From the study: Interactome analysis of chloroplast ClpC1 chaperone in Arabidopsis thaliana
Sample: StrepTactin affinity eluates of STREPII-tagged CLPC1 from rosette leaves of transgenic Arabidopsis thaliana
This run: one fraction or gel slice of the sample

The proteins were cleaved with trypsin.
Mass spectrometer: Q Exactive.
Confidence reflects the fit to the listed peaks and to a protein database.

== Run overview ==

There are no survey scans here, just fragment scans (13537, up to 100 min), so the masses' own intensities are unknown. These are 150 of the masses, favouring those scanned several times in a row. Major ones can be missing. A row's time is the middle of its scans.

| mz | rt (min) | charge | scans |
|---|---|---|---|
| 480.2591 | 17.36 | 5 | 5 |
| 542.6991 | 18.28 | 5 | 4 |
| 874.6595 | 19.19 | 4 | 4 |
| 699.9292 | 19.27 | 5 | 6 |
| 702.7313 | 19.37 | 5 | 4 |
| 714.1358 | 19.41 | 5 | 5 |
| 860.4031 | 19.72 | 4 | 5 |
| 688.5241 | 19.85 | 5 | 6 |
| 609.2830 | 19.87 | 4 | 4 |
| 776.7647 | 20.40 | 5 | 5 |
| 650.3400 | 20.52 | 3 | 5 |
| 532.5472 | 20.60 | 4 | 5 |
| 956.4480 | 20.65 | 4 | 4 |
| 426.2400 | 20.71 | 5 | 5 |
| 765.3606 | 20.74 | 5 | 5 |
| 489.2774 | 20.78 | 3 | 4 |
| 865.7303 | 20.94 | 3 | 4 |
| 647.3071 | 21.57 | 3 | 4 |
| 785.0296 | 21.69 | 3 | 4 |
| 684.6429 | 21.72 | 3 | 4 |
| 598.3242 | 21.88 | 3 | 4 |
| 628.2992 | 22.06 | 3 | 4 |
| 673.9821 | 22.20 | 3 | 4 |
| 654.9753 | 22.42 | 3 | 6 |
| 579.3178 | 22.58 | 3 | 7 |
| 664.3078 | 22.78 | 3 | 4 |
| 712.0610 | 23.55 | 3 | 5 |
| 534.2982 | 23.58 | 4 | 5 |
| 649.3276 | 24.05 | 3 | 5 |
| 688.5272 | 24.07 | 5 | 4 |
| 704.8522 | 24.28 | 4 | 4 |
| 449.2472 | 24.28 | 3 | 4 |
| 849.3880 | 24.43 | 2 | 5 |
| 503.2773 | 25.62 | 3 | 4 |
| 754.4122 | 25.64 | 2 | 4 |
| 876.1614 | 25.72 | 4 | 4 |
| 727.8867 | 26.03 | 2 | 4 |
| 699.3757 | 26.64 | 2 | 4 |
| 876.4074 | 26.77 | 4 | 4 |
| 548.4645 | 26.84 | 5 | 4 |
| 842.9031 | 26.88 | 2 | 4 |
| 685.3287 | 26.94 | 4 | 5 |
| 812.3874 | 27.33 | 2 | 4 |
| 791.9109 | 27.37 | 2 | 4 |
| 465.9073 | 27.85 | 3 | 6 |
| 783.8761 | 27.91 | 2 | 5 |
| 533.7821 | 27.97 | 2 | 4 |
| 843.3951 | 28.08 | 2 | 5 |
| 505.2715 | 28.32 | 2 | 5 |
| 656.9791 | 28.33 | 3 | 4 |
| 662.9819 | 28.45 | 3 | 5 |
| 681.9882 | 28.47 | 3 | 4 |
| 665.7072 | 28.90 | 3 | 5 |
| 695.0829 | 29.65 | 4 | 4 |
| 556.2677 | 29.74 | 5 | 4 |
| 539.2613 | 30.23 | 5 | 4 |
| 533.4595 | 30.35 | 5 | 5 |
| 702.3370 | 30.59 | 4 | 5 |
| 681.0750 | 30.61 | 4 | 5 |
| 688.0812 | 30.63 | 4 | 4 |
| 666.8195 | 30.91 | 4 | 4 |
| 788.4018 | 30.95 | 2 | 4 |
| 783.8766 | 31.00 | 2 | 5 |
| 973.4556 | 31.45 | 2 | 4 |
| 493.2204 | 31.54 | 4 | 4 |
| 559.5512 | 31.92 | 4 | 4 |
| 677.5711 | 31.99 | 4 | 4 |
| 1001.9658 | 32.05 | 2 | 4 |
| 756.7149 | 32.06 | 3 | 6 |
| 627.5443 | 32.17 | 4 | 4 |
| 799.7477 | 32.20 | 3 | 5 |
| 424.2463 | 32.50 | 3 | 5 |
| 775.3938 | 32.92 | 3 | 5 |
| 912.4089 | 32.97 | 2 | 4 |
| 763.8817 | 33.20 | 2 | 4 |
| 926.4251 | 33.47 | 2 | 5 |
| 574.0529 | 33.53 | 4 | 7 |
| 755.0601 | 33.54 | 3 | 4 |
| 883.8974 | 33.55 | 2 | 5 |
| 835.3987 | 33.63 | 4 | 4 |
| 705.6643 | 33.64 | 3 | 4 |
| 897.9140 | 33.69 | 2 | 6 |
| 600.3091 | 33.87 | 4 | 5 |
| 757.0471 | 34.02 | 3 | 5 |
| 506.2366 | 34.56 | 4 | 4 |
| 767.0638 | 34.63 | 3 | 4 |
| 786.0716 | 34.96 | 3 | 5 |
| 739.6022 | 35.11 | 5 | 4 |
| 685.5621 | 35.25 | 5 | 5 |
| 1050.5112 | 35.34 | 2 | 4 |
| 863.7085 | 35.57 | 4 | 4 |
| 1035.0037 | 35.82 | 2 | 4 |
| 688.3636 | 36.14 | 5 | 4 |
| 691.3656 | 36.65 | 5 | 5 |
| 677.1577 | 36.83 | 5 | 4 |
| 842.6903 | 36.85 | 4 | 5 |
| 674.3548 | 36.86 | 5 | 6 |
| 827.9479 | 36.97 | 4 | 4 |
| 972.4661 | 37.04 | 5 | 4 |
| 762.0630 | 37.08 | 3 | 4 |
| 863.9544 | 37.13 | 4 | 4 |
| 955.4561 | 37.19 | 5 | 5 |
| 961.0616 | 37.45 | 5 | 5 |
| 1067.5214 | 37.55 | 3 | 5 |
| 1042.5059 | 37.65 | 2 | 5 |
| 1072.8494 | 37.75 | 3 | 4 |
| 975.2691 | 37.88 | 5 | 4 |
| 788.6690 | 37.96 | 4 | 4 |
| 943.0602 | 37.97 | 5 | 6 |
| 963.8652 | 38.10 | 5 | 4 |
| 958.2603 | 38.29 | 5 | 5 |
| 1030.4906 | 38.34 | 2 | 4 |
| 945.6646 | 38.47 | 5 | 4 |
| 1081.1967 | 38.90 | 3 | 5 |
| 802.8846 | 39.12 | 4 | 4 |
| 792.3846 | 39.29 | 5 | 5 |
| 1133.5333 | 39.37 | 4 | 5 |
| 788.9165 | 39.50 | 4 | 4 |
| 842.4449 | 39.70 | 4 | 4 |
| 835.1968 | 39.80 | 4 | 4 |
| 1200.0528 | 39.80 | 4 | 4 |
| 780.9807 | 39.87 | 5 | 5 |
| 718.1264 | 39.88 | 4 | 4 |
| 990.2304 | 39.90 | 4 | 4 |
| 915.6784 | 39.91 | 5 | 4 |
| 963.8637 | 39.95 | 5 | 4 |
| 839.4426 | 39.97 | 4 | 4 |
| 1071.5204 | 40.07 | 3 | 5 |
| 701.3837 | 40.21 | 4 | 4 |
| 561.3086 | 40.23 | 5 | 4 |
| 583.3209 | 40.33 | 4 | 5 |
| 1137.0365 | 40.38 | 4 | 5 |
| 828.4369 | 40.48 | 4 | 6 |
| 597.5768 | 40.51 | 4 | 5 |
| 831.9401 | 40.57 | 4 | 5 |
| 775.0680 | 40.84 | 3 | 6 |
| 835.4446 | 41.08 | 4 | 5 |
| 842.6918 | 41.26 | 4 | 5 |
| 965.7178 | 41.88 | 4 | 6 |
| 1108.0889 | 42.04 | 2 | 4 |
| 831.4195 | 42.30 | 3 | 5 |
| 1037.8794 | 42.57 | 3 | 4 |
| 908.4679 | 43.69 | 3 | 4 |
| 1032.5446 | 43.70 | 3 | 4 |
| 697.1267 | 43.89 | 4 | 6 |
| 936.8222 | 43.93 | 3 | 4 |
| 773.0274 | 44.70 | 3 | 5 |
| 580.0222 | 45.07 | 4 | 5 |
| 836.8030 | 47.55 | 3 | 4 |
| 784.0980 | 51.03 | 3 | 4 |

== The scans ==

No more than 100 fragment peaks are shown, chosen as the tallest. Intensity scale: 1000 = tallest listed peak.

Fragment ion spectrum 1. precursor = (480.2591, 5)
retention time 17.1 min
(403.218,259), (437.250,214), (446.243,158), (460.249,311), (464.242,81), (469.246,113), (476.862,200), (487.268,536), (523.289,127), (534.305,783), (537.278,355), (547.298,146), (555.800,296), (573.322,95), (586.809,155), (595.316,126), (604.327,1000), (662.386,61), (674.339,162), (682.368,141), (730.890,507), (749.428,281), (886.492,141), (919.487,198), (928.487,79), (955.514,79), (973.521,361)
Matched peaks: 403.22 [y10+++] | 437.25 [y3] | 460.25 [b9-H2O++] | 469.25 [b9++] | 487.27 [y8++] | 534.31 [y4] | 537.28 [b11-H2O++] | 547.30 [b5-H2O] | 555.80 [y9++] | 586.81 [b12-H2O++] | 595.32 [y10-H2O++] | 604.33 [y10++] | 662.39 [y5] | 674.34 [int(PHSHSK)] | 682.37 [y12++] | 730.89 [y13++] | 749.43 [y6] | 886.49 [y7] | 919.49 [b9-H2O] | 955.51 [y8-H2O] | 973.52 [y8]
Suggested sequence: EAVKHFGPAPGVPHSHSKPYVR
Assignment confidence: probable, 90%
Protein: Large ribosomal subunit protein eL18y (RPL18B, P42791)

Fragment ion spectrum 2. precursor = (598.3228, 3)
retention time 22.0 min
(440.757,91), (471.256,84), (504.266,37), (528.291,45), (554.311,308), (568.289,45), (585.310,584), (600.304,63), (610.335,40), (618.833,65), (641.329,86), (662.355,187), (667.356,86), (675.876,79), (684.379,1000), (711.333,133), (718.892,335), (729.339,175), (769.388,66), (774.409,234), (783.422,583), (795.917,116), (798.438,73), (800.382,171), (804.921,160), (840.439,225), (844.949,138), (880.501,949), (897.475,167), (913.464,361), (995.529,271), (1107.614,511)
Matched peaks: 504.27 [y4] | 554.31 [y9++] | 618.83 [y10++] | 641.33 [y5] | 662.36 [y11++] | 718.89 [y12++] | 769.39 [y6] | 774.41 [y13-H2O++] | 783.42 [y13++] | 897.48 [y7] | 1107.61 [y9]
Suggested sequence: NLELSEPIKQHVEEK
Assignment confidence: confident, 99%
Protein: Similarity to ribosomal protein 30S subunit (Q9FLV3)

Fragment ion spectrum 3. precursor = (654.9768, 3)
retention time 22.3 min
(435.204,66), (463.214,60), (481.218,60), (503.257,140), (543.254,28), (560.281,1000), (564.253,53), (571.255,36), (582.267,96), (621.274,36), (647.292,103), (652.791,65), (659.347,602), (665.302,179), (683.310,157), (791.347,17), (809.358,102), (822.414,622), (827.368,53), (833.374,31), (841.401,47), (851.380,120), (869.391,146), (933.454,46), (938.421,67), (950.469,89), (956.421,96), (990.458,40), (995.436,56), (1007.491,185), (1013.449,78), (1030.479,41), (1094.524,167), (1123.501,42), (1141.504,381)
Matched peaks: 435.20 [b8++] | 481.22 [b5] | 503.26 [y5] | 543.25 [y6-NH3] | 560.28 [y6] | 564.25 [b6-H2O] | 571.26 [b11++] | 582.27 [b6] | 652.79 [b12++] | 659.35 [y7] | 665.30 [b7-H2O] | 683.31 [b7] | 822.41 [y8] | 841.40 [a8] | 851.38 [b8-H2O] | 869.39 [b8] | 933.45 [y9-NH3] | 938.42 [b9-H2O] | 950.47 [y9] | 956.42 [b9] | 990.46 [y10-NH3] | 995.44 [b10-H2O] | 1007.49 [y10] | 1013.45 [b10] | 1094.52 [y11] | 1123.50 [b11-H2O] | 1141.50 [b11]
Suggested sequence: NAHSATTWSGQYVGGAEAR
Assignment confidence: confident, 99%
Protein: Streptavidin (P22629, Streptomyces avidinii), a common contaminant

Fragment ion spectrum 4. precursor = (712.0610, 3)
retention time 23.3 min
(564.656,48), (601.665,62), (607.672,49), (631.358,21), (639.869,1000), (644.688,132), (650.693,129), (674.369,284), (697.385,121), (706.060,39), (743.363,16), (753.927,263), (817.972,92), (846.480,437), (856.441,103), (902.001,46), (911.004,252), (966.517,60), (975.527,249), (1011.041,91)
Matched peaks: 607.67 [y16+++] | 631.36 [y11-NH3++] | 639.87 [y11++] | 674.37 [b13-NH3++] | 697.39 [y12++] | 706.06 [parent-H2O+++] | 753.93 [y13++] | 817.97 [y14++] | 846.48 [y15++] | 856.44 [b8] | 902.00 [y16-H2O++] | 911.00 [y16++] | 966.52 [y8-NH3] | 975.53 [y17++] | 1011.04 [y18++]
Suggested sequence: LAEEGKLDPVVGRQPQIER
Assignment confidence: probable, 90%
Protein: Chaperone protein ClpC1, chloroplastic (CLPC1, Q9FI56) (or a close relative)

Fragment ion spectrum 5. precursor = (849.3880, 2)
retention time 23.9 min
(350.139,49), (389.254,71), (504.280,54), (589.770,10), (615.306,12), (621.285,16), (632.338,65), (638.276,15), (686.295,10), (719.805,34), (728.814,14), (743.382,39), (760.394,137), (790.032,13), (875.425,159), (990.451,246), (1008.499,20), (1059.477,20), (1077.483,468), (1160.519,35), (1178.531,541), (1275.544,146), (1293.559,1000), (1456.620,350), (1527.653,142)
Matched peaks: 389.25 [y3] | 504.28 [y4] | 589.77 [y10++] | 615.31 [y5-NH3] | 621.29 [b6] | 632.34 [y5] | 638.28 [y11-H2O++] | 719.81 [y12-H2O++] | 728.81 [y12++] | 760.39 [y6] | 875.43 [y7] | 990.45 [y8] | 1059.48 [y9-H2O] | 1077.48 [y9] | 1160.52 [y10-H2O] | 1178.53 [y10] | 1275.54 [y11-H2O] | 1293.56 [y11] | 1456.62 [y12] | 1527.65 [y13]
Suggested sequence: GLAYDTSDDQQDITR
Assignment confidence: confident, 99%
Protein: Ribulose bisphosphate carboxylase/oxygenase activase, chloroplastic (RCA, P10896)

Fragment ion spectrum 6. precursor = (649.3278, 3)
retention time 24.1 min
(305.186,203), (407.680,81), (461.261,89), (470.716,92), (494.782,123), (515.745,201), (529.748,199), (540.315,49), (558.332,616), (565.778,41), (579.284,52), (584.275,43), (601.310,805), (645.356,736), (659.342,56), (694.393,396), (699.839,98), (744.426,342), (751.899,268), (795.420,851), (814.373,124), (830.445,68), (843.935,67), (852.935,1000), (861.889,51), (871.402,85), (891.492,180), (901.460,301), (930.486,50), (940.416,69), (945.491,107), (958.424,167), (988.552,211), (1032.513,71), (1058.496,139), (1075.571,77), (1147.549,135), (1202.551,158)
Matched peaks: 305.19 [y3] | 470.72 [b10-H2O++] | 494.78 [y10++] | 540.32 [y6-H2O] | 558.33 [y6] | 601.31 [y18+++] | 645.36 [y7] | 694.39 [y14++] | 744.43 [y8] | 751.90 [y15++] | 795.42 [y16++] | 843.94 [y17-H2O++] | 852.94 [y17++] | 871.40 [b9] | 891.49 [y9] | 901.46 [y18++] | 940.42 [b10-H2O] | 958.42 [b10] | 988.55 [y10] | 1075.57 [y11] | 1202.55 [b12]
Suggested sequence: SGPDSDGRVSPFVSPGVASK
Assignment confidence: confident, 99%
Protein: Flocculation protein (DUF1296) (At3g07660, Q0WUY5)

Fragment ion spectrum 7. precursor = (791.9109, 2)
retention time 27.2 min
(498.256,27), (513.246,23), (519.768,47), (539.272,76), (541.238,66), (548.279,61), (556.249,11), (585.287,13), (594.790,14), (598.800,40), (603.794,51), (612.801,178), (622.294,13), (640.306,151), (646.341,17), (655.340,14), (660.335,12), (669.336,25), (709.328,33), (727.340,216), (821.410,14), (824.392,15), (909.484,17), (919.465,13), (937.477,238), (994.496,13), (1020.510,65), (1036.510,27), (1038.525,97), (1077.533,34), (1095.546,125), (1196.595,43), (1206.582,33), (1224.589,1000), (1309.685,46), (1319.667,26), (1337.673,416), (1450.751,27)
Matched peaks: 498.26 [int(PITGE)] | 513.25 [a5] | 519.77 [b10++] | 539.27 [b11-H2O++] | 541.24 [b5] | 548.28 [b11++] | 603.79 [b12-H2O++] | 612.80 [b12++] | 622.29 [b6-H2O] | 640.31 [b6] | 646.34 [y6] | 660.34 [b13-H2O++] | 669.34 [b13++] | 709.33 [b7-H2O] | 727.34 [b7] | 824.39 [b8] | 909.48 [a9] | 919.47 [b9-H2O] | 937.48 [b9] | 1020.51 [b10-H2O] | 1038.53 [b10] | 1077.53 [b11-H2O] | 1095.55 [b11] | 1196.60 [a12] | 1206.58 [b12-H2O] | 1224.59 [b12] | 1309.69 [a13] | 1319.67 [b13-H2O] | 1337.67 [b13] | 1450.75 [b14]
Suggested sequence: STSQHVSPITGEILN
Assignment confidence: confident, 99%
Protein: Small ribosomal subunit protein bS16cy (RPS16-1, O65686)

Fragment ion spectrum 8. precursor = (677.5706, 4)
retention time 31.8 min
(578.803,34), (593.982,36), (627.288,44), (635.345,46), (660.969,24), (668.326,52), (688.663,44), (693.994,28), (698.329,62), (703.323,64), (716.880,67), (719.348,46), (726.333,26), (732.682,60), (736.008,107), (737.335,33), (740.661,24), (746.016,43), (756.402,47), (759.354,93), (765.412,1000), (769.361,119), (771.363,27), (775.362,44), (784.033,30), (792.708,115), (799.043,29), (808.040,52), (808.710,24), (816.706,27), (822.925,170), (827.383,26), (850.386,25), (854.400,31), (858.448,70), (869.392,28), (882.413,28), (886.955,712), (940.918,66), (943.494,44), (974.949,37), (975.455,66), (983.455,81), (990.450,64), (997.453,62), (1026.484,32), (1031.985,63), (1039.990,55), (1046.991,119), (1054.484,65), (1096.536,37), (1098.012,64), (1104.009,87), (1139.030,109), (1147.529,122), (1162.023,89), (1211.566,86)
Matched peaks: 703.32 [y13++] | 769.36 [y21+++] | 771.36 [y15-H2O++] | 850.39 [y8] | 854.40 [b24+++] | 997.45 [y9] | 1031.99 [y19++] | 1096.54 [y10] | 1211.57 [y11]
Suggested sequence: GKTDKDGWYPPGHGDVFPSLM(+15.99)N(+0.98)SGK
Assignment confidence: unlikely, 15%
Alternative assignments: M(+15.99)GC(+57.02)SDFLEGRTEIVVKDC(+57.02)FWNK (unlikely, 10%)
Another sequence also explains some of the peaks.
Protein: UTP--glucose-1-phosphate uridylyltransferase 1 (UGP1, P57751), if the peptide is right

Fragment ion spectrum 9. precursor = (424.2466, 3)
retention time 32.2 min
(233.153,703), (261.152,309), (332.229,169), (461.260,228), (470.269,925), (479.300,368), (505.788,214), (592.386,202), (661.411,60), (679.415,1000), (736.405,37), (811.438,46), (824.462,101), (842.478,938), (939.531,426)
Matched peaks: 332.23 [y3] | 461.26 [y8-H2O++] | 470.27 [y8++] | 479.30 [y4] | 505.79 [y9++] | 592.39 [y5] | 661.41 [y6-H2O] | 679.42 [y6] | 736.41 [int(PYSIFK)] | 824.46 [y7-H2O] | 842.48 [y7] | 939.53 [y8]
Suggested sequence: LFAPYSIFKGK
Assignment confidence: confident, 99%
Protein: Single-stranded DNA-binding protein WHY2, mitochondrial (WHY2, Q8VYF7)

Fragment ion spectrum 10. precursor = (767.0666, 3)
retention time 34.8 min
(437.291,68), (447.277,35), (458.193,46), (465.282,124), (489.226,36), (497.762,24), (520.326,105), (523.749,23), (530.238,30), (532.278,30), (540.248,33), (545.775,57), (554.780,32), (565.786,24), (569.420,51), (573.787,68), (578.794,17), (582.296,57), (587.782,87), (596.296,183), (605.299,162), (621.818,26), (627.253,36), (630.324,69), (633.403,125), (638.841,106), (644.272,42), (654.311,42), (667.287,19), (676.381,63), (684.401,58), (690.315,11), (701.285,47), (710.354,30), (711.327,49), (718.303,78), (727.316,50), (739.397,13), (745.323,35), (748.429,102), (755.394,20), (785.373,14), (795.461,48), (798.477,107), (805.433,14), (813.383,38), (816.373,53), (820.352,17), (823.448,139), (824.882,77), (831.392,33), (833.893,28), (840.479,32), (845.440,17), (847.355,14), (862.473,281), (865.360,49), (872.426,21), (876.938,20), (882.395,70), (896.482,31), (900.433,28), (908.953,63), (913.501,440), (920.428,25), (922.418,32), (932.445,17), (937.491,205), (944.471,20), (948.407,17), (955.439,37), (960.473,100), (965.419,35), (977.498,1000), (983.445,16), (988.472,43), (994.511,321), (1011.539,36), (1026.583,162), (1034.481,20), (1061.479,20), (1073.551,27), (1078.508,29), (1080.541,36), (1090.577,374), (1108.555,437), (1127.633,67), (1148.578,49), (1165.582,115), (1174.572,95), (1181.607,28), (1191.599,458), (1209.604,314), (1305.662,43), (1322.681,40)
Matched peaks: 447.28 [b4-H2O] | 465.28 [b4] | 497.76 [b9++] | 530.24 [int(PNFNG)] | 545.78 [b10-H2O++] | 554.78 [b10++] | 596.30 [b11-H2O++] | 605.30 [b11++] | 633.40 [y5] | 676.38 [b6] | 710.35 [b13-H2O++] | 748.43 [y6] | 798.48 [y7-CH4SO] | 805.43 [b7-H2O] | 823.45 [b7] | 824.88 [b15-H2O++] | 833.89 [b15++] | 845.44 [y7-NH3] | 862.47 [y7] | 908.95 [y16-H2O++] | 913.50 [y8-CH4SO] | 937.49 [b8] | 955.44 [b17-NH3++] | 960.47 [y8-NH3] | 977.50 [y8] | 994.51 [b9] | 1026.58 [y9-CH4SO] | 1073.55 [y9-NH3] | 1090.58 [y9] | 1108.56 [b10] | 1127.63 [y10-CH4SO] | 1181.61 [a11] | 1191.60 [b11-H2O] | 1209.60 [b11] | 1305.66 [y11] | 1322.68 [b12]
Suggested sequence: IITHPNFNGNTLDNDIM(+15.99)LIK
Assignment confidence: confident, 99%
Protein: Trypsin (P00761, Sus scrofa), a common contaminant

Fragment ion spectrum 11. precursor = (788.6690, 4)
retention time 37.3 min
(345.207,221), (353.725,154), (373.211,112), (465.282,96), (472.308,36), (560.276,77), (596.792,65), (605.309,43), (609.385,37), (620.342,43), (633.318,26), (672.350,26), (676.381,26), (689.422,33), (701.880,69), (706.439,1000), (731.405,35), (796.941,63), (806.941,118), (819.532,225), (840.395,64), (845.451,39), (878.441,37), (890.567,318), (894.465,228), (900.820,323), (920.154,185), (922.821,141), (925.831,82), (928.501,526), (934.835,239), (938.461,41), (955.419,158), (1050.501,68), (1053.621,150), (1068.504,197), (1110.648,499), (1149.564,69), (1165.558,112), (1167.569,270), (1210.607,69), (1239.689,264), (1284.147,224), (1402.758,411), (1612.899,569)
Matched peaks: 345.21 [y6-NH3++] | 353.73 [y6++] | 373.21 [b4] | 560.28 [int(PIYEG)] | 609.39 [y5] | 620.34 [y11++] | 689.42 [y6-NH3] | 701.88 [y12++] | 706.44 [y6] | 806.94 [y14++] | 819.53 [y7] | 890.57 [y8] | 1053.62 [y9] | 1110.65 [y10] | 1239.69 [y11] | 1284.15 [y24++] | 1402.76 [y12] | 1612.90 [y14]
Suggested sequence: TTGIVLDSGDGVSHTVPIYEGYALPHAILR
Assignment confidence: probable, 85%
Protein: Actin-7 (ACT7, P53492) (or a close relative)

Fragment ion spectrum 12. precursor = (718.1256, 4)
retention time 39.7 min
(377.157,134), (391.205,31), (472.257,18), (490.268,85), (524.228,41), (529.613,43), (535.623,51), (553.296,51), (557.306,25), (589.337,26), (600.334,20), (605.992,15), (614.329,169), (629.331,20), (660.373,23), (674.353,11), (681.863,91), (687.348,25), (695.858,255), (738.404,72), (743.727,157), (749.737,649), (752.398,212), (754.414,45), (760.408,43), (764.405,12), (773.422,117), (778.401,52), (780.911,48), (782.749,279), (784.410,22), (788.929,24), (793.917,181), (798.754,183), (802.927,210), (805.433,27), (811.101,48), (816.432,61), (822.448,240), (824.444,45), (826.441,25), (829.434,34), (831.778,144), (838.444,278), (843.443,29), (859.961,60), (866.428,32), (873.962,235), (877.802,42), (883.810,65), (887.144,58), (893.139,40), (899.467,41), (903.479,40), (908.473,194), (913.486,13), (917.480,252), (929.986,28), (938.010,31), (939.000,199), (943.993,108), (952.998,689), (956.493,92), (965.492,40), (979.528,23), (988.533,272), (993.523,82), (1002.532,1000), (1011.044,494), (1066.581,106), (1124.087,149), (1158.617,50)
Matched peaks: 490.27 [int(KDVF)] | 535.62 [b13+++] | 557.31 [b9++] | 614.33 [b10++] | 629.33 [b5] | 687.35 [b11-NH3++] | 695.86 [b11++] | 749.74 [b20+++] | 752.40 [b12++] | 782.75 [b21+++] | 793.92 [b13-H2O++] | 802.93 [b13++] | 829.43 [b14-H2O++] | 831.78 [b22+++] | 838.44 [b14++] | 866.43 [y8] | 873.96 [b15++] | 893.14 [b24+++] | 899.47 [b7] | 908.47 [b16-H2O++] | 917.48 [b16++] | 943.99 [b17-H2O++] | 953.00 [b17++] | 965.49 [y9] | 993.52 [b18-H2O++] | 1002.53 [b18++] | 1066.58 [b19++] | 1124.09 [b20++]
Suggested sequence: ERETLRNTLNYLTAASAVKDVFPSSS
Assignment confidence: confident, 99%
Protein: hypothetical protein (At1g75460, A0A178W5M9)

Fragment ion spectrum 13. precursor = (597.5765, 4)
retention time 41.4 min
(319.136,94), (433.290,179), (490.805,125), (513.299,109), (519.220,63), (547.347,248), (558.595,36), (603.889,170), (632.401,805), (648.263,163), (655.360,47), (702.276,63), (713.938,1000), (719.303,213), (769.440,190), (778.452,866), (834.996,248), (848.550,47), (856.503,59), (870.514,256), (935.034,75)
Matched peaks: 433.29 [y7++] | 490.81 [y8++] | 519.22 [b4] | 547.35 [y9++] | 603.89 [y10++] | 632.40 [y11++] | 648.26 [b5] | 702.28 [b6-NH3] | 713.94 [y12++] | 719.30 [b6] | 769.44 [y13-H2O++] | 778.45 [y13++] | 835.00 [y14++] | 848.55 [y7-NH3] | 870.51 [y15++] | 935.03 [y16++]
Suggested sequence: (+57.02)-FNAEEAIEYGLIDKIVRPPR
Assignment confidence: likely, 70%
Protein: ATP-dependent Clp protease proteolytic subunit-related protein 2, chloroplastic (CLPR2, Q9XJ36), if the peptide is right

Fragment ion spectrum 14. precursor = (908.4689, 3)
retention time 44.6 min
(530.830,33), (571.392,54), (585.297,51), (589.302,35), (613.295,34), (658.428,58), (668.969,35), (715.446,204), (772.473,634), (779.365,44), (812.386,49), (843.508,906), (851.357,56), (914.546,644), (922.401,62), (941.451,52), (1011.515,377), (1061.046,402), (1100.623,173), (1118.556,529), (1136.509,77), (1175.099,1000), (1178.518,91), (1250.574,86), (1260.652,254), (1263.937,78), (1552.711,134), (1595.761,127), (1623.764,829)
Matched peaks: 571.39 [y5] | 585.30 [b6-H2O] | 658.43 [y6] | 715.45 [y7] | 772.47 [y8] | 812.39 [b15++] | 843.51 [y9] | 914.55 [y10] | 1011.52 [y19++] | 1061.05 [y20++] | 1100.62 [y11] | 1118.56 [y21++] | 1175.10 [y22++] | 1552.71 [b14] | 1623.76 [b15]
Suggested sequence: GFGILDVGYRSEEEAWAAGGSGILLR
Assignment confidence: probable, 90%
Protein: Photosystem II stability/assembly factor HCF136, chloroplastic (HCF136, O82660)

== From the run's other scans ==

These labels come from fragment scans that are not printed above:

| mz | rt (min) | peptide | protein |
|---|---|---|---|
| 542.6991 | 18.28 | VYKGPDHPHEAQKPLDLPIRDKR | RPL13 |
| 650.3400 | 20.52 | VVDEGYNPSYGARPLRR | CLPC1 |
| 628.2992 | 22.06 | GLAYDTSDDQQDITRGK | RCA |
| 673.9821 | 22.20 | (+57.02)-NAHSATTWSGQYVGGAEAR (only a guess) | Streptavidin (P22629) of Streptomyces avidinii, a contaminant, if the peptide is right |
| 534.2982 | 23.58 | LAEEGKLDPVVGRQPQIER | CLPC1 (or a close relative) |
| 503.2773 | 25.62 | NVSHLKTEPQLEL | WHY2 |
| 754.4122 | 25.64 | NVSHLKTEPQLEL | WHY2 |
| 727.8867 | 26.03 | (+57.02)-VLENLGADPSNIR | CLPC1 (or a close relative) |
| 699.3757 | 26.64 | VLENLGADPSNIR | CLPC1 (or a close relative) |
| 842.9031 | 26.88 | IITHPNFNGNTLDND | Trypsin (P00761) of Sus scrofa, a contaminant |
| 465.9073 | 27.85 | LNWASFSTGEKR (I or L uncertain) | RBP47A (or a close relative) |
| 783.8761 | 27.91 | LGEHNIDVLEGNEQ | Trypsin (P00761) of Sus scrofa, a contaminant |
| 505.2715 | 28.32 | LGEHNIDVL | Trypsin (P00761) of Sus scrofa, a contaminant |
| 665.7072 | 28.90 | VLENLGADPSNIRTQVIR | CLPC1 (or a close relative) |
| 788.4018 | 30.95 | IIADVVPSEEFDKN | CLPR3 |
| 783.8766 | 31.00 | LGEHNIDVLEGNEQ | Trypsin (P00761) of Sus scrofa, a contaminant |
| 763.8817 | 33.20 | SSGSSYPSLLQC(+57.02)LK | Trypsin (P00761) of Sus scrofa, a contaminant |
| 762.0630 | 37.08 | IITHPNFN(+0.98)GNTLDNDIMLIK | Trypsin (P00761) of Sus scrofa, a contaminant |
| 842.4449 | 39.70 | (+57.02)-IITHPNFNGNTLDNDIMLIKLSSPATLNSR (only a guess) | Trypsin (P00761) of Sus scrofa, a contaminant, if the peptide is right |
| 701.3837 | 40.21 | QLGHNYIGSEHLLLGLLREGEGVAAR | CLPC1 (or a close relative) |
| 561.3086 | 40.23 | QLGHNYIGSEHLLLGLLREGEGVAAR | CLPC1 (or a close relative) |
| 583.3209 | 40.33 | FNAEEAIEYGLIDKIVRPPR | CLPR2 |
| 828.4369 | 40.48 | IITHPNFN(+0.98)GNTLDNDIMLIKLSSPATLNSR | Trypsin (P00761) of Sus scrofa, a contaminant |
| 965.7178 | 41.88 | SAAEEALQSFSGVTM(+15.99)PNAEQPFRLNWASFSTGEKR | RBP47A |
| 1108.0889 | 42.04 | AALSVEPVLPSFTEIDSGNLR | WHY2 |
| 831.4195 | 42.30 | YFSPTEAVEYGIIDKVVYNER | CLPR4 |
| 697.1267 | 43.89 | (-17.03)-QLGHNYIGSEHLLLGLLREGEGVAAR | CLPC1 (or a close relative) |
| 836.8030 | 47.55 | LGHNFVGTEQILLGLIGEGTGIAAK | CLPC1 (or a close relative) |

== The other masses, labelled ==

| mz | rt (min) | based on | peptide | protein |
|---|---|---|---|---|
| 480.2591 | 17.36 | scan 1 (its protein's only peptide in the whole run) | EAVKHFGPAPGVPHSHSKPYVR | RPL18B (rests on one peptide) |
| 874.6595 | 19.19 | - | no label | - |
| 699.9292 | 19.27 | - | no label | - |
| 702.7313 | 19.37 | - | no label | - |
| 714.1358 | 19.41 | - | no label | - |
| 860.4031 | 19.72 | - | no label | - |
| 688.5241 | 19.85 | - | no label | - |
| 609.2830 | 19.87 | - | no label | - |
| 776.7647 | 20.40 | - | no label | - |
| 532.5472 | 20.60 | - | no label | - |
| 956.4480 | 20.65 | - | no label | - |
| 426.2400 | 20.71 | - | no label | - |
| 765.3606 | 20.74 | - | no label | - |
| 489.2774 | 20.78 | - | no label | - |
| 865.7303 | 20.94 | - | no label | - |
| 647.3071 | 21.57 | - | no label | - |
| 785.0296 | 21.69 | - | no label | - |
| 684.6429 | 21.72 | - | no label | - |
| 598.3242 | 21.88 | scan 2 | NLELSEPIKQHVEEK | Similarity to ribosomal protein 30S subunit (Q9FLV3) |
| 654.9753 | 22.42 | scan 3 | NAHSATTWSGQYVGGAEAR | Streptavidin (P22629) of Streptomyces avidinii, a contaminant |
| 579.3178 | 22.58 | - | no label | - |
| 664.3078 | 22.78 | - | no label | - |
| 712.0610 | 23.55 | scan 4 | LAEEGKLDPVVGRQPQIER | CLPC1 (or a close relative) |
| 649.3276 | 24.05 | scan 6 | SGPDSDGRVSPFVSPGVASK | Flocculation protein (DUF1296) (Q0WUY5) |
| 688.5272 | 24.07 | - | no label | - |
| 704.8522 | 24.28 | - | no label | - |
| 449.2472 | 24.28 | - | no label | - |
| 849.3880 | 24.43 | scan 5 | GLAYDTSDDQQDITR | RCA |
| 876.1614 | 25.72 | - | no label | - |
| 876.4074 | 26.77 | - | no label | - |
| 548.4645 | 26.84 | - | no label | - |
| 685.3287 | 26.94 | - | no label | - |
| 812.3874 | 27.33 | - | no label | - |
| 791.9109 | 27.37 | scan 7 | STSQHVSPITGEILN | RPS16-1 |
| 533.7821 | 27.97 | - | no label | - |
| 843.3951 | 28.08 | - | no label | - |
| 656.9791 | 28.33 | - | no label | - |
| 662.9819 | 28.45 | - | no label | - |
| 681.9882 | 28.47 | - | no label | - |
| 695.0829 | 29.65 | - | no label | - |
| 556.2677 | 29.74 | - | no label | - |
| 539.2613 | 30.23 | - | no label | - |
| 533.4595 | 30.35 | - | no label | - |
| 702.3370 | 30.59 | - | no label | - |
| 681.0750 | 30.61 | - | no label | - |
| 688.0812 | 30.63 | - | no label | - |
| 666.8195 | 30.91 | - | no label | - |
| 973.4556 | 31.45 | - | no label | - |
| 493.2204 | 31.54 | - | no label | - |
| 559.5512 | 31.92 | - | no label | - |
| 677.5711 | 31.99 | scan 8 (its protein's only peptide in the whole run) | GKTDKDGWYPPGHGDVFPSLM(+15.99)N(+0.98)SGK (only a guess) | UGP1, if the peptide is right (rests on one peptide) |
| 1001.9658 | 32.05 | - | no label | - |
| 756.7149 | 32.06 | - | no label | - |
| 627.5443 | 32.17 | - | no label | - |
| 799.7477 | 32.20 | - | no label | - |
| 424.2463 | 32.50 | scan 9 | LFAPYSIFKGK | WHY2 |
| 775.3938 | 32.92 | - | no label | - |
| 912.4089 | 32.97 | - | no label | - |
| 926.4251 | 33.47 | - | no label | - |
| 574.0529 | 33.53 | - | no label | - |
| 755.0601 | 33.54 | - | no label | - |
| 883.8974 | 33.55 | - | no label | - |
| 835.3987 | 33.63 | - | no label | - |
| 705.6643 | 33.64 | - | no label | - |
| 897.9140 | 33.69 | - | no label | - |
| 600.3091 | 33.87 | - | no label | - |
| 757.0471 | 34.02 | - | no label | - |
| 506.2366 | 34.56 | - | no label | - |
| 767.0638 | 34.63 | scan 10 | IITHPNFNGNTLDNDIM(+15.99)LIK | Trypsin (P00761) of Sus scrofa, a contaminant |
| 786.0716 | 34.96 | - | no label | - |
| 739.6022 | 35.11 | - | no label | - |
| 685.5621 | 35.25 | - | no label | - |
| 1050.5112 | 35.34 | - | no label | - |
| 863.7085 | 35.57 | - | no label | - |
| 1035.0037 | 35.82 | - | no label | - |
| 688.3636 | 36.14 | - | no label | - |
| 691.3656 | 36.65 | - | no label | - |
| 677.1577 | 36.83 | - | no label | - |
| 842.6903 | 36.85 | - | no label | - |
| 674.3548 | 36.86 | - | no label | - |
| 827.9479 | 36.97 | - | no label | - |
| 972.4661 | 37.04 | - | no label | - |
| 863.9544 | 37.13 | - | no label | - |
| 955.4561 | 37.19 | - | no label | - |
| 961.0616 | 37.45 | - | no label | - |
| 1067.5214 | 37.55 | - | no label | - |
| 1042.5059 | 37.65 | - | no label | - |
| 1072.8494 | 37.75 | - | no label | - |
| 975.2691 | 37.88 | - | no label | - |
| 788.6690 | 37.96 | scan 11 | TTGIVLDSGDGVSHTVPIYEGYALPHAILR | ACT7 (or a close relative) |
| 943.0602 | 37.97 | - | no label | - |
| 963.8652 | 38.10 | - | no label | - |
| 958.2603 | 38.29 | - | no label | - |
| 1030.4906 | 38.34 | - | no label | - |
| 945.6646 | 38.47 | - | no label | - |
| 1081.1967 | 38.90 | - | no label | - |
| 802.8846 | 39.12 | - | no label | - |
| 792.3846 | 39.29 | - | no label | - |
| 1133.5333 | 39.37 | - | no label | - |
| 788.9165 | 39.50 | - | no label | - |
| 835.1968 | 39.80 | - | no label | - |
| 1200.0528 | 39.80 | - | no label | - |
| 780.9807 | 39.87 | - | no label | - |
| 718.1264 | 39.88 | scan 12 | ERETLRNTLNYLTAASAVKDVFPSSS | hypothetical protein (A0A178W5M9) |
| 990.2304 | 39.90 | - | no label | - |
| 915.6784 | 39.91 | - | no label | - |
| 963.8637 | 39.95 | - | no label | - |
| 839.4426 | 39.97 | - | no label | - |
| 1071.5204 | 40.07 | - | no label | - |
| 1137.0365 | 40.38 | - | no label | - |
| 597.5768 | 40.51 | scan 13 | (+57.02)-FNAEEAIEYGLIDKIVRPPR (uncertain) | CLPR2, if the peptide is right |
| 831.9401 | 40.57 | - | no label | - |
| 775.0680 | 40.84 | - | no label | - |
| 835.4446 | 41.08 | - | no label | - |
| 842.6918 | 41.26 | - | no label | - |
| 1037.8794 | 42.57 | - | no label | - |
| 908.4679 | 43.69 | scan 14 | GFGILDVGYRSEEEAWAAGGSGILLR | HCF136 |
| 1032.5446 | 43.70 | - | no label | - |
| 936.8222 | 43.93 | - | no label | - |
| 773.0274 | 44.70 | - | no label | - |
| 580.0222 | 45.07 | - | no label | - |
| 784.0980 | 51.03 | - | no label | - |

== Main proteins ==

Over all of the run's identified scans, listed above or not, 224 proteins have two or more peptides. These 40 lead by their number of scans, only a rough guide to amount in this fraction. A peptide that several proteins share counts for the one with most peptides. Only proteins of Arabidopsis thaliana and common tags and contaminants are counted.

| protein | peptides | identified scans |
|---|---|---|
| Chaperone protein ClpC1, chloroplastic (CLPC1, Q9FI56) | 70 | 299 |
| Trypsin (P00761, Sus scrofa), a common contaminant | 29 | 166 |
| Polyadenylate-binding protein RBP47A (RBP47A, F4I3B3) | 22 | 83 |
| Ribulose bisphosphate carboxylase/oxygenase activase, chloroplastic (RCA, P10896) | 34 | 69 |
| Single-stranded DNA-binding protein WHY2, mitochondrial (WHY2, Q8VYF7) | 20 | 53 |
| Streptavidin (P22629, Streptomyces avidinii), a common contaminant | 12 | 43 |
| Flocculation protein (DUF1296) (At3g07660, Q0WUY5) | 20 | 37 |
| ATP synthase subunit alpha, chloroplastic (atpA, P56757) | 23 | 34 |
| ATP-dependent Clp protease proteolytic subunit-related protein 2, chloroplastic (CLPR2, Q9XJ36) | 13 | 33 |
| Elongation factor Tu, chloroplastic (TUFA, P17745) | 15 | 25 |
| ATP-dependent Clp protease proteolytic subunit-related protein 4, chloroplastic (CLPR4, Q8LB10) | 10 | 24 |
| Clustered mitochondria protein homolog (AT9943_LOCUS13402, A0A7G2EQQ3) | 9 | 22 |
| hypothetical protein (At1g75460, A0A178W5M9) | 9 | 20 |
| Germin-like protein subfamily 3 member 1 (GLP1, P94040) | 4 | 20 |
| ATP-dependent Clp protease proteolytic subunit-related protein 3, chloroplastic (CLPR3, Q8L770) | 10 | 18 |
| Large ribosomal subunit protein uL13c (RPL13, Q9SYL9) | 9 | 18 |
| Large ribosomal subunit protein bL9c (RPL9, P25864) | 11 | 17 |
| 20 kDa chaperonin, chloroplastic (CPN20, O65282) | 7 | 17 |
| At1g63610 (F24D7.19, Q9CAC8) | 13 | 16 |
| Oxygen-evolving enhancer protein 3-1, chloroplastic (PSBQ1, Q9XFT3) | 11 | 15 |
| Thioredoxin F1, chloroplastic (At3g02730, Q9XFH8) | 9 | 14 |
| Glyceraldehyde-3-phosphate dehydrogenase GAPC2, cytosolic (GAPC2, Q9FX54) (or a close relative) | 9 | 14 |
| Glyceraldehyde-3-phosphate dehydrogenase GAPB, chloroplastic (GAPB, P25857) | 9 | 14 |
| Small ribosomal subunit protein uS17c (RPS17, P16180) | 8 | 14 |
| Tubulin alpha-2 chain (TUBA2, B9DGT7) (or a close relative) | 8 | 13 |
| Large ribosomal subunit protein uL11c (RPL11, Q9MAP3) | 8 | 13 |
| Large ribosomal subunit protein uL18c (RPL18, Q9SX68) | 6 | 13 |
| Tubulin beta-7 chain (TUBB7, P29515) (or a close relative) | 9 | 12 |
| Small ribosomal subunit protein uS11z (RPS14A, Q9SIH0) | 8 | 12 |
| Protein LIGHT-DEPENDENT SHORT HYPOCOTYLS 10 (LSH10, Q9S7R3) | 7 | 12 |
| Ribulose bisphosphate carboxylase small subunit 1A, chloroplastic (RBCS-1A, P10795) | 7 | 12 |
| Ribulose bisphosphate carboxylase small subunit 2B, chloroplastic (RBCS-2B, P10797) (or a close relative) | 6 | 12 |
| ATP-dependent Clp protease proteolytic subunit-related protein 1, chloroplastic (CLPR1, Q9XJ35) | 10 | 11 |
| Elongation factor 1-alpha 1 (A1, P0DH99) | 9 | 11 |
| Small ribosomal subunit protein uS4z (RPS9B, Q9LXG1) | 8 | 11 |
| Keratin, type II cytoskeletal 1 (KRT1, P04264, Homo sapiens), a common contaminant | 8 | 11 |
| Small ribosomal subunit protein uS7cz/uS7cy (rps7-A, P61841) | 7 | 11 |
| Large ribosomal subunit protein bL19cz (At4g17560, Q8W463) | 6 | 11 |
| Small ribosomal subunit protein uS3c (rps3, P56798) | 6 | 11 |
| Beta carbonic anhydrase 2, chloroplastic (BCA2, P42737) (or a close relative) | 6 | 11 |